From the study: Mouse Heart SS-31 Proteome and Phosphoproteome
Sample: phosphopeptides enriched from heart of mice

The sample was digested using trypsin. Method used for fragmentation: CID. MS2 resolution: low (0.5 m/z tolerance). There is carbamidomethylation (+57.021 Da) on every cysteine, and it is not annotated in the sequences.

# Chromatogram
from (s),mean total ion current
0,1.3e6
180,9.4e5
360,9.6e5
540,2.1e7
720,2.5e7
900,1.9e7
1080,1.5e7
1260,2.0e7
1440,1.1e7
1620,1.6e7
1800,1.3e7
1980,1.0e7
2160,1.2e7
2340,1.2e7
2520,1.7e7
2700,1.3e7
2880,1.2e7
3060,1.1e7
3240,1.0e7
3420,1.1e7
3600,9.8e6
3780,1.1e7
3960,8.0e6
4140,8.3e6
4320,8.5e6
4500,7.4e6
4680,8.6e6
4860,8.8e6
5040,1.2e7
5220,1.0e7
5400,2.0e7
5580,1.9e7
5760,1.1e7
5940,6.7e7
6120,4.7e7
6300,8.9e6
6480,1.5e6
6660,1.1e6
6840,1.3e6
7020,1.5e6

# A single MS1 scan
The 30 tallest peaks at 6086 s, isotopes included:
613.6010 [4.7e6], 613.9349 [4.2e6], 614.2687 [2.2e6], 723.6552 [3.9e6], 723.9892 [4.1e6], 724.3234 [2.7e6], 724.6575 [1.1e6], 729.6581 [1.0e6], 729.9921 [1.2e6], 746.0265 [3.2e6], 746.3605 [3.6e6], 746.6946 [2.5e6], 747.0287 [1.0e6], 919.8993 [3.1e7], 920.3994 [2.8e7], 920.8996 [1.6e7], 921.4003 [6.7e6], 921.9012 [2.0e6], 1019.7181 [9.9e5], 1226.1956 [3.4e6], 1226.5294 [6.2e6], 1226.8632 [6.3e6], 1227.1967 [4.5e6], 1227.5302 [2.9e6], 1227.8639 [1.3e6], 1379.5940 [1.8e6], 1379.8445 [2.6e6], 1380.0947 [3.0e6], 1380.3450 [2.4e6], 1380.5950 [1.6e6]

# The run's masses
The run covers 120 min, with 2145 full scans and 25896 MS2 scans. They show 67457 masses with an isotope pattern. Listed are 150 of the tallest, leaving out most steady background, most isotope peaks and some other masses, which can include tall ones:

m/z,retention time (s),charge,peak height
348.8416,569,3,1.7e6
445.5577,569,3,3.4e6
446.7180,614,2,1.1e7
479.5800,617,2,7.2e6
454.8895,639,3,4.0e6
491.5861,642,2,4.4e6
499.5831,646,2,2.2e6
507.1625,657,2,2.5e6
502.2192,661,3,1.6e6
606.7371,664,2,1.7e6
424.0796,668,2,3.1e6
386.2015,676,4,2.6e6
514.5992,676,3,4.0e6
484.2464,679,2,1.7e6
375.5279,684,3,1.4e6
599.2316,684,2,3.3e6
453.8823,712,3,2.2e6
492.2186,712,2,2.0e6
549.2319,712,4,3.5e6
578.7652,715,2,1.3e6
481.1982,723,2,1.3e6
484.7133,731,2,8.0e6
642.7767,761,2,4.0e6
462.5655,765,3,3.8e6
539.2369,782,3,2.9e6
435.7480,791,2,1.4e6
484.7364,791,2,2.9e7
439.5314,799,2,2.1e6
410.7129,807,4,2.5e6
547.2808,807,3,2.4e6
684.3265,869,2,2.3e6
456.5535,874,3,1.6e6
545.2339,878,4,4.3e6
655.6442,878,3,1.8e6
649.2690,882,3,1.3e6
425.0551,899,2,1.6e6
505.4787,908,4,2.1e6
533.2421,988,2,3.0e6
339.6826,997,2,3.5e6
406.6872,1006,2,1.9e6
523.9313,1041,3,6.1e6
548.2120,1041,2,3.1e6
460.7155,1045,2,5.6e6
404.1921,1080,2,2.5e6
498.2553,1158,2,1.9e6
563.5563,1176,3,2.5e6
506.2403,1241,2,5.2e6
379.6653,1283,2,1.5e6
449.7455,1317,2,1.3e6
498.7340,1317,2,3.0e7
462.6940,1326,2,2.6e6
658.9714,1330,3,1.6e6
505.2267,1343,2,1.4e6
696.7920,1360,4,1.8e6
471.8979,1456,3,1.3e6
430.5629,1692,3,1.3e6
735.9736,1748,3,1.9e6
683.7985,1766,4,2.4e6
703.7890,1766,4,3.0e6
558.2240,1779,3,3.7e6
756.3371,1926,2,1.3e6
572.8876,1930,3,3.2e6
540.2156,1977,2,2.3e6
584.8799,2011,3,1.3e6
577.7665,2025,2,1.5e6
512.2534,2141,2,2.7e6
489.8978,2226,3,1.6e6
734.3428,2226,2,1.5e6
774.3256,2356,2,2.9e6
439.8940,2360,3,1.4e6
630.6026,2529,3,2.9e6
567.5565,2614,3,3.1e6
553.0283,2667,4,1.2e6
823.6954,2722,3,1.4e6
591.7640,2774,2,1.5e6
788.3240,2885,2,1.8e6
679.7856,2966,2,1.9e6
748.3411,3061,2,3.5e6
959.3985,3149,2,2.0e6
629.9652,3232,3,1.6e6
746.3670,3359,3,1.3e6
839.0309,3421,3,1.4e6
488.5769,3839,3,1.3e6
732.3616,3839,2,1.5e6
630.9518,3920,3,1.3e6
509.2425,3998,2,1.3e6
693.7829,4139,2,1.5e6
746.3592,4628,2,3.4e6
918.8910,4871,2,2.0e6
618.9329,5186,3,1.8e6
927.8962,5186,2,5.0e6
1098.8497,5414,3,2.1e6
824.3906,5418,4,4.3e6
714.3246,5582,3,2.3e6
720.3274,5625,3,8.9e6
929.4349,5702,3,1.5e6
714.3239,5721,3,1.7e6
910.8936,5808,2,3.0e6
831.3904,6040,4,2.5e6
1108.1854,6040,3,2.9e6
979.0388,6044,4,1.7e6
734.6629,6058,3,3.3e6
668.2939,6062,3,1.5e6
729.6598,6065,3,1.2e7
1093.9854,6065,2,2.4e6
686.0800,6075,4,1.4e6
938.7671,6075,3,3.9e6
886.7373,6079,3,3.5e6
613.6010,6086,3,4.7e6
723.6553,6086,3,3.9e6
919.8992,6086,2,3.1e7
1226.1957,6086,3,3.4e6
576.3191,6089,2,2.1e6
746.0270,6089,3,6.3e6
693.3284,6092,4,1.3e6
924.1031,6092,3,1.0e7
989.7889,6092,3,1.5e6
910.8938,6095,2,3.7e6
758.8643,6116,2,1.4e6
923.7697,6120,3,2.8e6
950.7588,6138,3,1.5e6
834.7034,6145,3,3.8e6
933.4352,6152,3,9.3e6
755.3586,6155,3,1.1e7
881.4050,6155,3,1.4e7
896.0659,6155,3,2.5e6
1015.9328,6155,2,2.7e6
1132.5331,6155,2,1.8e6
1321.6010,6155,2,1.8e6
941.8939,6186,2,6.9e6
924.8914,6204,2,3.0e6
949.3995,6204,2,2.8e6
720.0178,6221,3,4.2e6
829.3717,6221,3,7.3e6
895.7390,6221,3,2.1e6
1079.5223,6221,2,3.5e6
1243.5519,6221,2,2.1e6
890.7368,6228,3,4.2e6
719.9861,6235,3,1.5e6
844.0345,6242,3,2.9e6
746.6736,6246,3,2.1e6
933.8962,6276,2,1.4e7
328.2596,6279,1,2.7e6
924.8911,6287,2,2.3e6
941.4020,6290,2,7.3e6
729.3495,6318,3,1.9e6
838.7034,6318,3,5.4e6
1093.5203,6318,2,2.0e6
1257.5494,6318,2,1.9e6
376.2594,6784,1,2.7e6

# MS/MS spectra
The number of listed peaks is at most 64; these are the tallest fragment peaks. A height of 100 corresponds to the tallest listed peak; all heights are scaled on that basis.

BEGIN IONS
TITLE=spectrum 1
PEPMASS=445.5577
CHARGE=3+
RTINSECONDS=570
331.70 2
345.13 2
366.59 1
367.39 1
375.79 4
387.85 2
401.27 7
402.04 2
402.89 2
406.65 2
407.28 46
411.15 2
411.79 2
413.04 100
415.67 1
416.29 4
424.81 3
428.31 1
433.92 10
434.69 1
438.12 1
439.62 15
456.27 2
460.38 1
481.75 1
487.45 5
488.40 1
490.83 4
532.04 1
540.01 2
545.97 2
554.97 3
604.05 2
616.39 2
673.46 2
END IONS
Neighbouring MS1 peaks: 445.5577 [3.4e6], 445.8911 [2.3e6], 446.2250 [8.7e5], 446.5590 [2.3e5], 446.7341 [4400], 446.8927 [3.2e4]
Peptide matches:
1. KKS(+79.97)HTGEAAAVR | probable, 95%
Source protein: Bcl-2-like protein 13 (Bcl2l13, P59017)
Marked peaks: b7-H3PO4²⁺ = 375.79, b3-NH3 = 407.28, b8-H3PO4²⁺ = 411.15, p-H3PO4³⁺ = 413.04, y4 = 416.29, b7²⁺ = 424.81, p-H2O³⁺ = 439.62, y9²⁺ = 456.27, y10-H3PO4²⁺ = 490.83, y11-H3PO4²⁺ = 554.97, y7 = 673.46

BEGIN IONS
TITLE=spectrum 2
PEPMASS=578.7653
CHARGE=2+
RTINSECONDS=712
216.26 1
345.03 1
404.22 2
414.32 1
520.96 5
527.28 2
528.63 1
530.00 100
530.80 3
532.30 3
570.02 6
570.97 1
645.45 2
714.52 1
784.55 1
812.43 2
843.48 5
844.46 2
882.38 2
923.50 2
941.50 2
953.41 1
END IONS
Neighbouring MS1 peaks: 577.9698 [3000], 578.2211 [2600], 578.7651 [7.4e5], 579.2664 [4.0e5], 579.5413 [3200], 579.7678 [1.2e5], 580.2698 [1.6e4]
Peptide matches:
1. SKES(+79.97)LQEAGK | secure, 99%
Source protein: Monocarboxylate transporter 1 (Slc16a1, P53986)
Marked peaks: y4 = 404.22, b4-H3PO4 = 414.32, b5-H3PO4 = 527.28, p-H3PO4²⁺ = 530.00, y5 = 532.30, p-H2O²⁺ = 570.02, y8-H3PO4 = 843.48, y8-H3PO4 isotope = 844.46, b7 = 882.38, y8-H2O = 923.50, b8 = 953.41

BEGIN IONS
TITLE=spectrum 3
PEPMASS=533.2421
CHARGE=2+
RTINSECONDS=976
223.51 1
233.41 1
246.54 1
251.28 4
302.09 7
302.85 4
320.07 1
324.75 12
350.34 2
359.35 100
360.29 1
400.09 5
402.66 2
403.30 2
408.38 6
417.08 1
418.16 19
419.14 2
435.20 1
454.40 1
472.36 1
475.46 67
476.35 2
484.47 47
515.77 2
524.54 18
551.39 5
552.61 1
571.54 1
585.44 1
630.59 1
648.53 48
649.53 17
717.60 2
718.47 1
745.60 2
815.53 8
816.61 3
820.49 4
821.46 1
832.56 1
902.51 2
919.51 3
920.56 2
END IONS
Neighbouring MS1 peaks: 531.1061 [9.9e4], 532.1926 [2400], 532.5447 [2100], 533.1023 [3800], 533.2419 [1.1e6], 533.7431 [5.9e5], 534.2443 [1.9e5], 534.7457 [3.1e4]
Peptide matches:
1. YSS(+79.97)PPAHVK | secure, 99%
Source protein: Titin (Ttn, A2ASS6)
Marked peaks: b2 = 251.28, y6²⁺ = 324.75, y7-H3PO4²⁺ = 359.35, b3-H2O = 400.09, y7²⁺ = 408.38, b3 = 418.16, b3 isotope = 419.14, p-H3PO4²⁺ = 484.47, p-H2O²⁺ = 524.54, y5 = 551.39, b6-H3PO4 = 585.44, y6 = 648.53, y6 isotope = 649.53, y7-H3PO4 = 717.60, y7-H3PO4 isotope = 718.47, y7 = 815.53, y7 isotope = 816.61, b7 = 820.49, b8 = 919.51, b8 isotope = 920.56

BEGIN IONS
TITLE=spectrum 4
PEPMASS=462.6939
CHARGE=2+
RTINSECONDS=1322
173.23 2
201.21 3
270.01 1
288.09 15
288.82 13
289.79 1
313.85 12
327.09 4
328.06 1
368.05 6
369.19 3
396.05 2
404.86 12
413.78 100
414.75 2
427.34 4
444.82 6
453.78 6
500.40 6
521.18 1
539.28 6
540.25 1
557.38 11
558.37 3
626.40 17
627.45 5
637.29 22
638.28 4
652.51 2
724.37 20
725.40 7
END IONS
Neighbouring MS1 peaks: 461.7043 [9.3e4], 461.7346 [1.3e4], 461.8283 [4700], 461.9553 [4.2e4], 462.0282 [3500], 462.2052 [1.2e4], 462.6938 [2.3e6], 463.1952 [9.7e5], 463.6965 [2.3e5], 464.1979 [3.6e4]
Peptide matches:
1. AES(+79.97)GPDLR | secure, 99%
Source protein: Desmoplakin (Dsp, E9Q557)
Marked peaks: a2 = 173.23, b2 = 201.21, y2 = 288.09, y6-H3PO4²⁺ = 313.85, b4-H3PO4 = 327.09, b3 = 368.05, p-H3PO4²⁺ = 413.78, y7²⁺ = 427.34, p-H2O²⁺ = 453.78, y4 = 500.40, y5 = 557.38, y5 isotope = 558.37, y6-H3PO4 = 626.40, y6-H3PO4 isotope = 627.45, b6 = 637.29, b6 isotope = 638.28, b7-H3PO4 = 652.51, y6 = 724.37, y6 isotope = 725.40

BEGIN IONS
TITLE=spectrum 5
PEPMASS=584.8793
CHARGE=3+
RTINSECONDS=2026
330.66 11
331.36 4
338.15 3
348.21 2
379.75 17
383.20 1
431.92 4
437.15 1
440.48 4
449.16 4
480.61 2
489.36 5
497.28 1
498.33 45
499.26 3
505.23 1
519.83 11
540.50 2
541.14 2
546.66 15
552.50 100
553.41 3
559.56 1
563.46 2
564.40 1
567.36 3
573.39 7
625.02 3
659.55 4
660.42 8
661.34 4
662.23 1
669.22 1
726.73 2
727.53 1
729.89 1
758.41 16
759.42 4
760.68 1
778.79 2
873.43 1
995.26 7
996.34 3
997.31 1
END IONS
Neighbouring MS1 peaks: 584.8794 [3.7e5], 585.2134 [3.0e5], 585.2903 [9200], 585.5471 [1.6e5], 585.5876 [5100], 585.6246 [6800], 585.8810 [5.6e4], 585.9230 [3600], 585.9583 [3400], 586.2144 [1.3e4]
Peptide matches:
1. YHGHS(+79.97)MSDPGVS(+79.97)YR | favoured, 80%
2. Y(+79.97)HGHSMSDPGVS(+79.97)YR | outside chance, 15%
The peaks do not settle the modification site.
Source protein: Pyruvate dehydrogenase E1 component subunit alpha, somatic form, mitochondrial (Pdha1, P35486)
Marked peaks (best match): y6-H3PO4²⁺ = 330.66, y2 = 338.15, y6²⁺ = 379.75, b8-H3PO4²⁺ = 449.16, b8-H2O²⁺ = 489.36, b8²⁺ = 498.33, b9²⁺ or y9²⁺ = 546.66, p-H3PO4³⁺ = 552.50, b11²⁺ = 625.02, b12-H3PO4²⁺ = 659.55, y6-H3PO4 = 660.42, y6 = 758.41, y6 isotope = 759.42, b8 = 995.26, b8 isotope = 996.34

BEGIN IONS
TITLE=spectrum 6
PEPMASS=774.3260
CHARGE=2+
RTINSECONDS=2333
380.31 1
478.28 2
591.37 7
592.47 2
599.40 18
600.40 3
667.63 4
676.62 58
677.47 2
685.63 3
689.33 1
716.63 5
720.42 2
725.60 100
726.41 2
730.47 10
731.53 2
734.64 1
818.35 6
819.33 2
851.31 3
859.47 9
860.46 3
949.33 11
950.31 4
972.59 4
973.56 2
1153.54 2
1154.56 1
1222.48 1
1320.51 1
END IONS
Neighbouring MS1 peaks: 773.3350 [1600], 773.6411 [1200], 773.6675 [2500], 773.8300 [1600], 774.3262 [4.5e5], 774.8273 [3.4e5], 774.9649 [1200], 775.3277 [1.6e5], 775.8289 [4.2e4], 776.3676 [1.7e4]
Peptide matches:
1. RAS(+79.97)T(+79.97)IEMPQQAR | secure, 99%
Source protein: Phospholamban (Pln, P61014)
Marked peaks: b4-H3PO4 = 478.28, b5-H3PO4 = 591.37, b5-H3PO4 isotope = 592.47, y5 = 599.40, y5 isotope = 600.40, b5 = 689.33, b6-H3PO4 = 720.42, p-H3PO4²⁺ = 725.60, y6 = 730.47, y6 isotope = 731.53, b6 = 818.35, b6 isotope = 819.33, b7-H3PO4 = 851.31, y7 = 859.47, y7 isotope = 860.46, b7 = 949.33, b7 isotope = 950.31, y8 = 972.59, y8 isotope = 973.56, y9 = 1153.54, y9 isotope = 1154.56

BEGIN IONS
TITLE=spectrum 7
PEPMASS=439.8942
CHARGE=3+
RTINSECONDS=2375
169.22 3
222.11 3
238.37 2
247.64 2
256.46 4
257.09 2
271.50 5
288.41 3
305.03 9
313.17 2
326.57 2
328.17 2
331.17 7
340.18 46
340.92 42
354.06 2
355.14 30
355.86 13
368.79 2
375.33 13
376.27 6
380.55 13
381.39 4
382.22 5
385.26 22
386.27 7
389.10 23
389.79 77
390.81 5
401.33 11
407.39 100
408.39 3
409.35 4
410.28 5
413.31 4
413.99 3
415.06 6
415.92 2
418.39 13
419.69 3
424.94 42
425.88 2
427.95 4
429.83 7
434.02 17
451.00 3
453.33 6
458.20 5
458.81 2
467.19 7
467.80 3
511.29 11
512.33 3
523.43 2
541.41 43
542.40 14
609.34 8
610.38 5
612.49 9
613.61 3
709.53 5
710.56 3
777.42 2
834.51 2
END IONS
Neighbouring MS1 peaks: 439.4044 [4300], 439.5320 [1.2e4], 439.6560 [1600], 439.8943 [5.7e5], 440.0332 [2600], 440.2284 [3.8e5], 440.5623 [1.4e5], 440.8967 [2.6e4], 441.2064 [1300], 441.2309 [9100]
Peptide matches:
1. LPSSRS(+79.97)QPPLR | outside chance, 35%
Source protein: Rhodopsin (Rho, A0A0N4SWC6), if the peptide is right
Marked peaks: y6-H3PO4²⁺ = 340.18, y8³⁺ = 340.92, b6²⁺ = 355.14, y6-H2O²⁺ or y6-NH3²⁺ = 380.55, y3 or b4 = 385.26, y6²⁺ = 389.10, p-H3PO4³⁺ = 407.39, b8-H3PO4²⁺ or y7-H3PO4²⁺ = 418.39, p-H2O³⁺ = 434.02, b5 = 541.41, b5 isotope = 542.40, y6 = 777.42

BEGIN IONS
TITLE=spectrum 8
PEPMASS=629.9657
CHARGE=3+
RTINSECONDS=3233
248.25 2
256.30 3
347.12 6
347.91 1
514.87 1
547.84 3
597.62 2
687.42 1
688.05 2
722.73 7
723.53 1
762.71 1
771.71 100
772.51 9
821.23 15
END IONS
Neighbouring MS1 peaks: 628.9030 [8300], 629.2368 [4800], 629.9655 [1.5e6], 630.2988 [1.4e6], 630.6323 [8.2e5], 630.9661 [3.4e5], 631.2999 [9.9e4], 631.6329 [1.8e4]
Peptide matches:
1. SCVPAPRPSAPDLS(+79.97)PTR | uncertain, 55%
2. SCVPAPRPS(+79.97)APDLSPTR | outside chance, 30%
The peaks do not settle the modification site.
Source protein: Isoform 2 of Sorbin and SH3 domain-containing protein 2 (Sorbs2, Q3UTJ2-2) (or a close relative)
Marked peaks (best match): b3 = 347.12, y15³⁺ = 547.84, y14²⁺ = 771.71, y15²⁺ = 821.23

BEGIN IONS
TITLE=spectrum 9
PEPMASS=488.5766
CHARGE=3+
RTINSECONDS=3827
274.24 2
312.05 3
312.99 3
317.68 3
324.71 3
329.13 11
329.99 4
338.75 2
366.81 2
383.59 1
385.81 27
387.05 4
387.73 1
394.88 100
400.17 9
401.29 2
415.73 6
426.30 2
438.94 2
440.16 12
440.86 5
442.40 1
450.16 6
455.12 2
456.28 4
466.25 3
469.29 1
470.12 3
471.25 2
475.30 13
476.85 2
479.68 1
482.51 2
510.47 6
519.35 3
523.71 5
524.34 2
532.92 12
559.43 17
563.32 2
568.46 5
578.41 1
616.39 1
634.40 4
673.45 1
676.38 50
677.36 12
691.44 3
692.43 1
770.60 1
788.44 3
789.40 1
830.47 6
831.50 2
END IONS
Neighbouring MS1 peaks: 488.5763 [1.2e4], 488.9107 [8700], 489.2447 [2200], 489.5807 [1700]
Peptide matches:
1. RAS(+79.97)APLPGFSAPGR | secure, 99%
Source protein: Heat shock protein beta-6 (Hspb6, Q5EBG6)
Marked peaks: y6²⁺ = 317.68, y3 = 329.13, b8-H3PO4²⁺ = 366.81, y8-H2O²⁺ = 385.81, y8²⁺ = 394.88, y4 = 400.17, y4 isotope = 401.29, b8²⁺ = 415.73, b9-H3PO4²⁺ = 440.16, b4 = 466.25, b11-H3PO4²⁺ = 519.35, b10²⁺ = 532.92, b11-H2O²⁺ = 559.43, b5 = 563.32, y6 = 634.40, b6 = 676.38, b6 isotope = 677.36, y7 = 691.44, y7 isotope = 692.43, y8 = 788.44, y8 isotope = 789.40, b8 = 830.47, b8 isotope = 831.50

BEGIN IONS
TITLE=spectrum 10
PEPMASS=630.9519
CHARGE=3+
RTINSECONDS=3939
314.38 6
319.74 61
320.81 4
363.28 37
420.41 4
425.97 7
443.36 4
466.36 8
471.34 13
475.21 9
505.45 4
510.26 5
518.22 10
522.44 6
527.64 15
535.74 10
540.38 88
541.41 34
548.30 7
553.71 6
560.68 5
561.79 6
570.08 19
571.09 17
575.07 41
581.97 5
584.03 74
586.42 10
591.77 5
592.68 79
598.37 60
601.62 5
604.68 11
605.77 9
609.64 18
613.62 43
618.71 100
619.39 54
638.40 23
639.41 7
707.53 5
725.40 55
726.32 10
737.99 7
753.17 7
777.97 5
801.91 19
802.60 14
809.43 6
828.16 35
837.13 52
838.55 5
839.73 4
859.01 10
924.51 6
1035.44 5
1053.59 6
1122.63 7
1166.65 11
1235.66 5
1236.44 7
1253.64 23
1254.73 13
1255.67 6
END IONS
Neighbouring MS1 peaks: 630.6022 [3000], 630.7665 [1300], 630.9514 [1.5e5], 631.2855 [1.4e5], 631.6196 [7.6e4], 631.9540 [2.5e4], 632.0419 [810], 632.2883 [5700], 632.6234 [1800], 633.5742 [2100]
Peptide matches:
1. AFTGREFDELSPS(+79.97)AQR | secure, 98%
Source protein: Sarcoplasmic/endoplasmic reticulum calcium ATPase 2 (Atp2a2, O55143)
Marked peaks: y6-H3PO4²⁺ = 314.38, y5²⁺ = 319.74, y6²⁺ = 363.28, y4-H3PO4 = 443.36, y8-H2O²⁺ = 475.21, b9-H2O²⁺ = 518.22, b9²⁺ = 527.64, y5-H3PO4 = 540.38, y5-H3PO4 isotope = 541.41, b10-H2O²⁺ or y15-H3PO4³⁺ = 575.07, b10²⁺ = 584.03, p-H3PO4³⁺ = 598.37, y5 = 638.40, y5 isotope = 639.41, y6 = 725.40, y6 isotope = 726.32, b7 = 809.43, y14²⁺ = 837.13, y7 = 838.55, b15²⁺ = 859.01, b8 = 924.51, b9 = 1053.59, b10 = 1166.65, b11-H2O = 1235.66, b11 = 1253.64, b11 isotope = 1254.73

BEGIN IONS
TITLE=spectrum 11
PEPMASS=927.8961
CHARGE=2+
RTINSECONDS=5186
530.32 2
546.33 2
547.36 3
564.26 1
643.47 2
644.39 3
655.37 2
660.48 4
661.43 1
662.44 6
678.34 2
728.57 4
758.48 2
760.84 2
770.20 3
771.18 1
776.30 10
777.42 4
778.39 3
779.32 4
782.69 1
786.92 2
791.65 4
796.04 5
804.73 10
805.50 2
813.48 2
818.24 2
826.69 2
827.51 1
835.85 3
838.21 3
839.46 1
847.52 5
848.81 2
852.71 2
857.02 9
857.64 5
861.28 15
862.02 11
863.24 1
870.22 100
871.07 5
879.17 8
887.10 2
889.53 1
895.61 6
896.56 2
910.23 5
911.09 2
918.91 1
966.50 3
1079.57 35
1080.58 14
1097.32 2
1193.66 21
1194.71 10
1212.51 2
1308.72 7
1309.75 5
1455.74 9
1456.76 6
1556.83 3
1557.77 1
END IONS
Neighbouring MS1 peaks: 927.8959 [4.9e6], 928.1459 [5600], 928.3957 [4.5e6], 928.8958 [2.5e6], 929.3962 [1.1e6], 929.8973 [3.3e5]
Peptide matches:
1. AISEELDHALNDM(+15.99)TS(+79.97)I | probable, 85%
2. AISEELDHALNDM(+15.99)T(+79.97)SI | outside chance, 15%
The peaks do not settle the modification site.
Source protein: Tropomyosin alpha-1 chain (Tpm1, P58771)
Marked peaks (best match): y4 = 547.36, y5-H3PO4 = 564.26, y5-H2O = 644.39, y5 = 662.44, y6-H3PO4 = 678.34, b7 = 758.48, y6 = 776.30, y6 isotope = 777.42, b15-H3PO4²⁺ = 813.48, y14²⁺ = 835.85, b8 = 895.61, b8 isotope = 896.56, b9 = 966.50, b10 = 1079.57, b10 isotope = 1080.58, b11 = 1193.66, b11 isotope = 1194.71, b12 = 1308.72, b12 isotope = 1309.75, b13 = 1455.74, b13 isotope = 1456.76, b14 = 1556.83, b14 isotope = 1557.77

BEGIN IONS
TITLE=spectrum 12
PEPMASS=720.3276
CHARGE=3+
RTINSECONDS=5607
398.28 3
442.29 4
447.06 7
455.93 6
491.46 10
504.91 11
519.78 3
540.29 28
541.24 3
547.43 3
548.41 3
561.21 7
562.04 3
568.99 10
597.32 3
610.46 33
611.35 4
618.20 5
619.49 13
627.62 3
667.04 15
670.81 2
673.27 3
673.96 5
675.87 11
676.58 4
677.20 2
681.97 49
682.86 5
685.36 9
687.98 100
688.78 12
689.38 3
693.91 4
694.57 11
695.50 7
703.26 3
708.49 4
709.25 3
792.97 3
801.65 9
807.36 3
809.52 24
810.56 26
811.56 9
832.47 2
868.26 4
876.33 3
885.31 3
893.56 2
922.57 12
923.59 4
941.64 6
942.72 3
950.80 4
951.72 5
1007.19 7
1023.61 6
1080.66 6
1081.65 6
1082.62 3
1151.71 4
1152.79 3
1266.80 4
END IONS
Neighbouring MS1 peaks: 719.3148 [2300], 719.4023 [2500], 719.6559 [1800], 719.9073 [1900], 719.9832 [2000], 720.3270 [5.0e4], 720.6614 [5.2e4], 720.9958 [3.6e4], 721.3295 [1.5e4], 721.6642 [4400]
Peptide matches:
1. RTS(+79.97)DSHEDAGTLDFSSLLK | uncertain, 40%
2. RTSDS(+79.97)HEDAGTLDFSSLLK | outside chance, 35%
3. RT(+79.97)SDSHEDAGTLDFSSLLK | outside chance, 25%
The peaks do not settle the modification site.
Source protein: Myosin-binding protein C, cardiac-type (Mybpc3, Q3UIK0)
Marked peaks (best match): b7-H3PO4²⁺ = 398.28, b8-H3PO4²⁺ = 455.93, b9-H3PO4²⁺ = 491.46, b8²⁺ = 504.91, b10-H3PO4²⁺ = 519.78, b4 or b9²⁺ = 540.29, y5 = 547.43, b10²⁺ = 568.99, b11-H2O²⁺ = 610.46, b11²⁺ = 619.49, b12-H2O²⁺ = 667.04, b12²⁺ = 675.87, p-H3PO4³⁺ = 687.98, y6 = 694.57, b15-H3PO4²⁺ or y15-H2O²⁺ = 801.65, y7 = 809.52, y15²⁺ = 810.56, b7-NH3 = 876.33, y8 = 922.57, y8 isotope = 923.59, b18²⁺ = 1007.19, y9 = 1023.61, y10 = 1080.66, y11 = 1151.71, y11 isotope = 1152.79, y12 = 1266.80

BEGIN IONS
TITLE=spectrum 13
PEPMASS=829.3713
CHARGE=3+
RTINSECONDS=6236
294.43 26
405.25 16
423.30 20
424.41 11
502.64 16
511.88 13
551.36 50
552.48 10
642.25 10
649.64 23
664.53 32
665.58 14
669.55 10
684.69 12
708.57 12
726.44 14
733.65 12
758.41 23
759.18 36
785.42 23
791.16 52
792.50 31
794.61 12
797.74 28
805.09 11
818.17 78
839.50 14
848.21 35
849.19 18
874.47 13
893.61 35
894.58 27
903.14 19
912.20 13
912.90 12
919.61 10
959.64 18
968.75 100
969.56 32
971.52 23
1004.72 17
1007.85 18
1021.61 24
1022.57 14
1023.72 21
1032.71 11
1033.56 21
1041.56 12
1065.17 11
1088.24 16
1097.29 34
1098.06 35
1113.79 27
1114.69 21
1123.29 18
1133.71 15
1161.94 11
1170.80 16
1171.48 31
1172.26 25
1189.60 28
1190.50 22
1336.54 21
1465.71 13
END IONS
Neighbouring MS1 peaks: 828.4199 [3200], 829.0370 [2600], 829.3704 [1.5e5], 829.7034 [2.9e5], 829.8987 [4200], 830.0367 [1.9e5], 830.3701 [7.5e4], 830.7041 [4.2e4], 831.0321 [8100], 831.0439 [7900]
Peptide matches:
1. IEGGSS(+79.97)NVFSMFEQTQIQEFK | uncertain, 50%
2. IEGGS(+79.97)SNVFSMFEQTQIQEFK | uncertain, 45%
The peaks do not settle the modification site.
Source protein: Myosin regulatory light chain 2, ventricular/cardiac muscle isoform (Myl2, P51667)
Marked peaks (best match): y2 = 294.43, y3 = 423.30, y4 = 551.36, y4 isotope = 552.48, y10²⁺ = 649.64, y5 = 664.53, y5 isotope = 665.58, b13-H3PO4²⁺ = 684.69, b8-H3PO4 = 726.44, b13²⁺ = 733.65, y12²⁺ = 758.41, y6 = 792.50, b14²⁺ = 797.74, b15²⁺ = 848.21, y7 = 893.61, b16-H2O²⁺ = 903.14, b16²⁺ = 912.20, b17-H3PO4²⁺ = 919.61, b17-H2O²⁺ = 959.64, b17²⁺ = 968.75, b9 = 971.52, y8 = 1021.61, y8 isotope = 1022.57, b18-H2O²⁺ = 1023.72, b18²⁺ = 1032.71, b19-H2O²⁺ = 1088.24, b19²⁺ = 1097.29, y19-H2O²⁺ = 1113.79, y9-NH3 = 1133.71, b20²⁺ = 1170.80, b11 = 1189.60, b11 isotope = 1190.50, b12 = 1336.54, b13 = 1465.71

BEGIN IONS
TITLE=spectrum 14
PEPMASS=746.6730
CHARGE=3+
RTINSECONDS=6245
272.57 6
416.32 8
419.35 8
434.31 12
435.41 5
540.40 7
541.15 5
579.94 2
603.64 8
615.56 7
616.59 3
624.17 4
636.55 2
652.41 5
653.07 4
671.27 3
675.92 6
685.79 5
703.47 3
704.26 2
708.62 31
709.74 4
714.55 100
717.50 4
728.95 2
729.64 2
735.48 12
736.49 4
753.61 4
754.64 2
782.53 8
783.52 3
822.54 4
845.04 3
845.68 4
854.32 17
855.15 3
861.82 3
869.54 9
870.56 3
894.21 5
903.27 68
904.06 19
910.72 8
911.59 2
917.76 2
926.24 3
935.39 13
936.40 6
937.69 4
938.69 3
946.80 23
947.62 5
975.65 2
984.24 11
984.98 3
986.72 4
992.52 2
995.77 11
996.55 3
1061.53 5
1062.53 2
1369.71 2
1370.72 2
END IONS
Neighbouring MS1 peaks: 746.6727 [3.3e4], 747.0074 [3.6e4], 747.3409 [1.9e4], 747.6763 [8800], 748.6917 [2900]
Peptide matches:
1. TFGGAPGFSLGS(+79.97)PLSS(+79.97)PVFPR | secure, 98%
Source protein: Desmin (Des, P31001)
Marked peaks: b5-H2O = 416.32, y3 = 419.35, b5 = 434.31, y9²⁺ = 540.40, y11-H3PO4²⁺ = 603.64, y5 = 615.56, y5 isotope = 616.59, y11²⁺ = 652.41, y13-H3PO4²⁺ = 703.47, y12²⁺ = 708.62, b8-H2O = 717.50, b15²⁺ = 728.95, b8 = 735.48, b8 isotope = 736.49, y6 = 782.53, y6 isotope = 783.52, b9 = 822.54, y16-H3PO4²⁺ or y15²⁺ = 854.32, y7 = 869.54, y7 isotope = 870.56, y16²⁺ = 903.27, b18²⁺ = 910.72, b19-H3PO4²⁺ or b10 = 935.39, y19-H3PO4²⁺ = 946.80, b19²⁺ = 984.24, b11 = 992.52, y19²⁺ = 995.77, b14 = 1369.71, b14 isotope = 1370.72

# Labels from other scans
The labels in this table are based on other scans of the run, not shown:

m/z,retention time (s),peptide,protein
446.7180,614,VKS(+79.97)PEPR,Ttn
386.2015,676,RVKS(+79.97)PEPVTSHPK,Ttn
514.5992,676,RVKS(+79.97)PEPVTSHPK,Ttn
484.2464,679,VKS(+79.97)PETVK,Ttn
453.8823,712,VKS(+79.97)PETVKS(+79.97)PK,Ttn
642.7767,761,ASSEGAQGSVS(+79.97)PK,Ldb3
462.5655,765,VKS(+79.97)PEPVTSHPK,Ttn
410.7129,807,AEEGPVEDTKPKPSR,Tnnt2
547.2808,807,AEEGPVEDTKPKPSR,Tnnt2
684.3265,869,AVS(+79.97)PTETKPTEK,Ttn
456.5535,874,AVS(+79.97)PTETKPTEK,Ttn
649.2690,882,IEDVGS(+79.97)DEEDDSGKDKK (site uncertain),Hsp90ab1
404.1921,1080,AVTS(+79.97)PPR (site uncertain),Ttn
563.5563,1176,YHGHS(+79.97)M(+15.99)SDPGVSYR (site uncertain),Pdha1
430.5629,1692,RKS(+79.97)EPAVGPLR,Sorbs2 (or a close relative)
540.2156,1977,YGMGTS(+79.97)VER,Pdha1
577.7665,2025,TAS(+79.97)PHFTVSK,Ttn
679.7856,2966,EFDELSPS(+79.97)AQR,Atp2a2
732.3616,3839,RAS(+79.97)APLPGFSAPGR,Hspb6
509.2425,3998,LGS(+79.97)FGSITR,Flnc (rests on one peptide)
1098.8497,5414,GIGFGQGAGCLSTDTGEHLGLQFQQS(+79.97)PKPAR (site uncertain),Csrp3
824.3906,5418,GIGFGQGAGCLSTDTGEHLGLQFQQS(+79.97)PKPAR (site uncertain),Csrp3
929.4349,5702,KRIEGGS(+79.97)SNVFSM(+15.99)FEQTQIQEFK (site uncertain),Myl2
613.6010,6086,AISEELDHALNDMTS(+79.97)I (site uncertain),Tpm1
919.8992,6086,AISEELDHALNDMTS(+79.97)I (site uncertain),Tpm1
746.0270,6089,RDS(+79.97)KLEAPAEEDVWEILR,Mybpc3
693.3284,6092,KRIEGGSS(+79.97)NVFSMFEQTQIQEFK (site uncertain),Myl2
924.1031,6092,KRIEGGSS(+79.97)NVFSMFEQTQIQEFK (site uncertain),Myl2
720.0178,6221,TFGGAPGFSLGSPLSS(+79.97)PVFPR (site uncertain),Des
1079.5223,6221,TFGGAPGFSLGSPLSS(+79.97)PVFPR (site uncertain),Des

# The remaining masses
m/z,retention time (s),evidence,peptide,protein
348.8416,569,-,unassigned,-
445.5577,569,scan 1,KKS(+79.97)HTGEAAAVR,Bcl2l13
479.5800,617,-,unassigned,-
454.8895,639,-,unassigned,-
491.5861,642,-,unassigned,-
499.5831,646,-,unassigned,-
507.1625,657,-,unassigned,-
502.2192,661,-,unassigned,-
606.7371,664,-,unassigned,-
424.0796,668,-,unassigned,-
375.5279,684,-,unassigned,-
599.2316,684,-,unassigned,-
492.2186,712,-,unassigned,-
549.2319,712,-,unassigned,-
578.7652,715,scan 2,SKES(+79.97)LQEAGK,Slc16a1
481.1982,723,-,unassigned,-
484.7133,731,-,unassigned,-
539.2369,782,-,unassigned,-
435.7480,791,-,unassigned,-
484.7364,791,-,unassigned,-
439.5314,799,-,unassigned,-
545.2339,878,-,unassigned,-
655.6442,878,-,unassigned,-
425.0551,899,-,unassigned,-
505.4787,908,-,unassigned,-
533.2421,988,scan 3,YSS(+79.97)PPAHVK,Ttn
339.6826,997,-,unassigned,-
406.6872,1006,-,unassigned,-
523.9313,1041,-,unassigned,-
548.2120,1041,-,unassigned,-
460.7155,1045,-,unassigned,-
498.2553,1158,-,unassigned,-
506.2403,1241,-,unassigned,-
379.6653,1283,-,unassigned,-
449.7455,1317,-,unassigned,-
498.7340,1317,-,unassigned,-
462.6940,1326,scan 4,AES(+79.97)GPDLR,Dsp
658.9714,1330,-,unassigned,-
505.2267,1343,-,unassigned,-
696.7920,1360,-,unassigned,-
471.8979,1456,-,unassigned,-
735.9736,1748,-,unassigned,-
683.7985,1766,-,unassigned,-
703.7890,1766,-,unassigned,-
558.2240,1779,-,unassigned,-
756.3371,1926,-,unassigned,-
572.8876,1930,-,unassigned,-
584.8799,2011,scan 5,YHGHS(+79.97)MSDPGVS(+79.97)YR (site uncertain),Pdha1
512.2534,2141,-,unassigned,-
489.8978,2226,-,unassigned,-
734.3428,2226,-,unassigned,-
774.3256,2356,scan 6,RAS(+79.97)T(+79.97)IEMPQQAR,Pln
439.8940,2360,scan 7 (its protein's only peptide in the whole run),LPSSRS(+79.97)QPPLR (only a guess),"Rho, if the peptide is right (rests on one peptide)"
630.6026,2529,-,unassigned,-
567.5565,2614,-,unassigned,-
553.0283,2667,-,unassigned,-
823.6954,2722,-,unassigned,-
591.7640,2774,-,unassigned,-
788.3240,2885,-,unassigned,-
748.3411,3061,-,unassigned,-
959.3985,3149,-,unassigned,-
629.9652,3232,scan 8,SCVPAPRPSAPDLS(+79.97)PTR (site uncertain),Sorbs2 (or a close relative)
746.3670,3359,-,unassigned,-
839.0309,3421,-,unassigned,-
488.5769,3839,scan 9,RAS(+79.97)APLPGFSAPGR,Hspb6
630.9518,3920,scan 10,AFTGREFDELSPS(+79.97)AQR,Atp2a2
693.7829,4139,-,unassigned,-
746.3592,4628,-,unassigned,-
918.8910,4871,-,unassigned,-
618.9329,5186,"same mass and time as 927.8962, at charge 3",AISEELDHALNDM(+15.99)TS(+79.97)I (site uncertain),Tpm1
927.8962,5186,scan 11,AISEELDHALNDM(+15.99)TS(+79.97)I (site uncertain),Tpm1
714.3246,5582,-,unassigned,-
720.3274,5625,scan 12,RTS(+79.97)DSHEDAGTLDFSSLLK (site uncertain),Mybpc3
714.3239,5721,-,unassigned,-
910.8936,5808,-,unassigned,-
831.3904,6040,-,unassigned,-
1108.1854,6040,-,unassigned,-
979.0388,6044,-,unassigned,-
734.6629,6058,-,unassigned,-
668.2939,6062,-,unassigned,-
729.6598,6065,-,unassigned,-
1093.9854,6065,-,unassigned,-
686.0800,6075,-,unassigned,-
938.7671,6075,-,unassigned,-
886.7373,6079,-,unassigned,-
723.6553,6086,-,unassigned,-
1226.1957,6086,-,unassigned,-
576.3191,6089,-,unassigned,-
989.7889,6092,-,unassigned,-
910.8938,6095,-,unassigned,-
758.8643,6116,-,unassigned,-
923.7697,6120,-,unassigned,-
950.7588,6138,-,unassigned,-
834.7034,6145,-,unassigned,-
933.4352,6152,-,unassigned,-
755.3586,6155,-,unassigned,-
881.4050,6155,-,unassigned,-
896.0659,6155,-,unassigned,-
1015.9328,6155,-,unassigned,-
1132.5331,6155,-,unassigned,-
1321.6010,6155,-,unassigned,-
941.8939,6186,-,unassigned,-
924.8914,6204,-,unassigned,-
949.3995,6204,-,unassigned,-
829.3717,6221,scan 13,IEGGSS(+79.97)NVFSMFEQTQIQEFK (site uncertain),Myl2
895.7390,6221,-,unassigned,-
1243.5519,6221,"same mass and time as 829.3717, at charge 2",IEGGSS(+79.97)NVFSMFEQTQIQEFK (site uncertain),Myl2
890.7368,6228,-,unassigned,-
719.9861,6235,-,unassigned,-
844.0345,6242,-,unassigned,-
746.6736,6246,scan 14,TFGGAPGFSLGS(+79.97)PLSS(+79.97)PVFPR,Des
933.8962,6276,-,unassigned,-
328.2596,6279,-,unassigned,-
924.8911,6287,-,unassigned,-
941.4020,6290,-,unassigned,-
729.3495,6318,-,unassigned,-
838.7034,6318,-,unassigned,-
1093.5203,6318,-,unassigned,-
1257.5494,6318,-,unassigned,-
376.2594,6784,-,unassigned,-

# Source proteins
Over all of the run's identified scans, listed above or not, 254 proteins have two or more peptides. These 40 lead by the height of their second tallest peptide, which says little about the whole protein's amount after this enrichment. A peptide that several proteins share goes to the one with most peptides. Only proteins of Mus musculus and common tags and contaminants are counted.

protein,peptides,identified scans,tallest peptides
"Myosin-binding protein C, cardiac-type (Mybpc3, Q3UIK0)",17,53,2.9e7 8.9e6 6.3e6
"Myosin regulatory light chain 2, ventricular/cardiac muscle isoform (Myl2, P51667)",12,62,1.0e7 7.3e6 3.5e6
"Titin (Ttn, A2ASS6)",46,104,1.1e7 3.8e6 3.0e6
"Pyruvate dehydrogenase E1 component subunit alpha, somatic form, mitochondrial (Pdha1, P35486)",2,65,3.7e6 2.3e6
"Isoform 2 of Sorbin and SH3 domain-containing protein 2 (Sorbs2, Q3UTJ2-2) (or a close relative)",13,26,1.6e6 1.3e6 1.9e5
"Sarcoplasmic/endoplasmic reticulum calcium ATPase 2 (Atp2a2, O55143)",4,9,1.9e6 1.3e6 4.4e4
"Alpha-2-HS-glycoprotein (Ahsg, P29699)",3,22,1.1e6 8.0e5 1.0e5
"Cysteine and glycine-rich protein 3 (Csrp3, P50462)",13,26,2.1e6 7.6e5 1.6e5
"Tropomyosin alpha-1 chain (Tpm1, P58771)",12,71,3.1e7 6.6e5 9.1e4
"Plakophilin-2 (Pkp2, Q9CQ73)",7,15,1.0e6 5.8e5 4.8e4
"Synaptopodin (Synpo, Q8CC35)",9,19,8.8e5 5.2e5 2.9e5
"Histidine rich calcium binding protein (Hrc, G5E8J6)",17,35,1.0e6 4.7e5 2.6e5
"Monocarboxylate transporter 1 (Slc16a1, P53986)",5,10,1.3e6 3.8e5 4.1e4
"Myosin-6 (Myh6, Q02566)",42,62,6.5e5 3.4e5 1.7e5
"Myoglobin (Mb, P04247)",9,26,5.0e5 2.8e5 8.9e4
"Actin-binding LIM protein 1 (Ablim1, Q8K4G5)",13,21,3.1e5 2.7e5 2.4e5
"Heat shock protein beta-1 (Hspb1, P14602)",4,7,8.3e5 2.7e5 6.9e4
"BAG family molecular chaperone regulator 3 (Bag3, Q9JLV1)",11,30,5.6e5 2.5e5 1.7e5
"Obscurin (Obscn, A2AAJ9)",8,13,1.0e6 2.5e5 6.1e4
"Bcl-2-like protein 13 (Bcl2l13, P59017)",2,3,3.4e6 2.5e5
"Caveolae-associated protein 1 (Cavin1, O54724)",7,14,4.2e5 2.4e5 1.3e5
"Ryanodine receptor 2 (Ryr2, E9Q401)",5,10,3.4e5 2.4e5 6.0e4
"Palmdelphin (Palmd, Q9JHU2)",6,8,6.8e5 2.4e5 1.3e5
"Serine/arginine repetitive matrix protein 1 (Srrm1, Q52KI8)",6,7,2.8e5 2.4e5 7.2e4
"Thyroid hormone receptor-associated protein 3 (Thrap3, Q569Z6)",4,4,2.7e5 2.3e5 8.1e4
"Myozenin-2 (Myoz2, Q9JJW5)",8,22,1.2e6 2.2e5 2.1e5
"Protein NDRG2 (Ndrg2, Q9QYG0)",4,39,3.5e5 2.1e5 1.4e5
"Tensin-1 (Tns1, E9Q0S6)",16,34,2.3e5 2.1e5 1.9e5
"Nascent polypeptide-associated complex subunit alpha, muscle-specific form (Naca, P70670)",17,27,4.3e5 2.0e5 1.6e5
"Sorbin and SH3 domain containing 1 (Sorbs1, A0A5F8MPJ2)",16,21,4.1e5 2.0e5 9.9e4
"Synaptopodin-2 (Synpo2, Q91YE8)",8,16,6.6e5 2.0e5 1.9e5
"Desmin (Des, P31001)",7,14,4.2e6 2.0e5 1.0e5
"Myomesin-1 (Myom1, Q62234)",6,9,3.4e5 2.0e5 5.5e4
"NSFL1 cofactor p47 (Nsfl1c, Q9CZ44)",4,5,2.5e5 1.9e5 7.1e4
"Caveolae-associated protein 4 (Cavin4, A2AMM0)",6,10,9.5e5 1.8e5 1.0e5
"Desmoplakin (Dsp, E9Q557)",4,6,2.6e6 1.8e5 0
"LIM domain-binding protein 3 (Ldb3, Q9JKS4)",8,15,4.0e6 1.7e5 4.7e4
"ADP/ATP translocase 1 (Slc25a4, P48962)",8,12,1.7e5 1.6e5 8.2e4
"Proline rich basic protein 1 (Prob1, A0A087WR45)",7,10,3.5e5 1.6e5 1.1e5
"Heat shock protein HSP 90-beta (Hsp90ab1, P11499)",4,7,1.3e6 1.5e5 1.6e4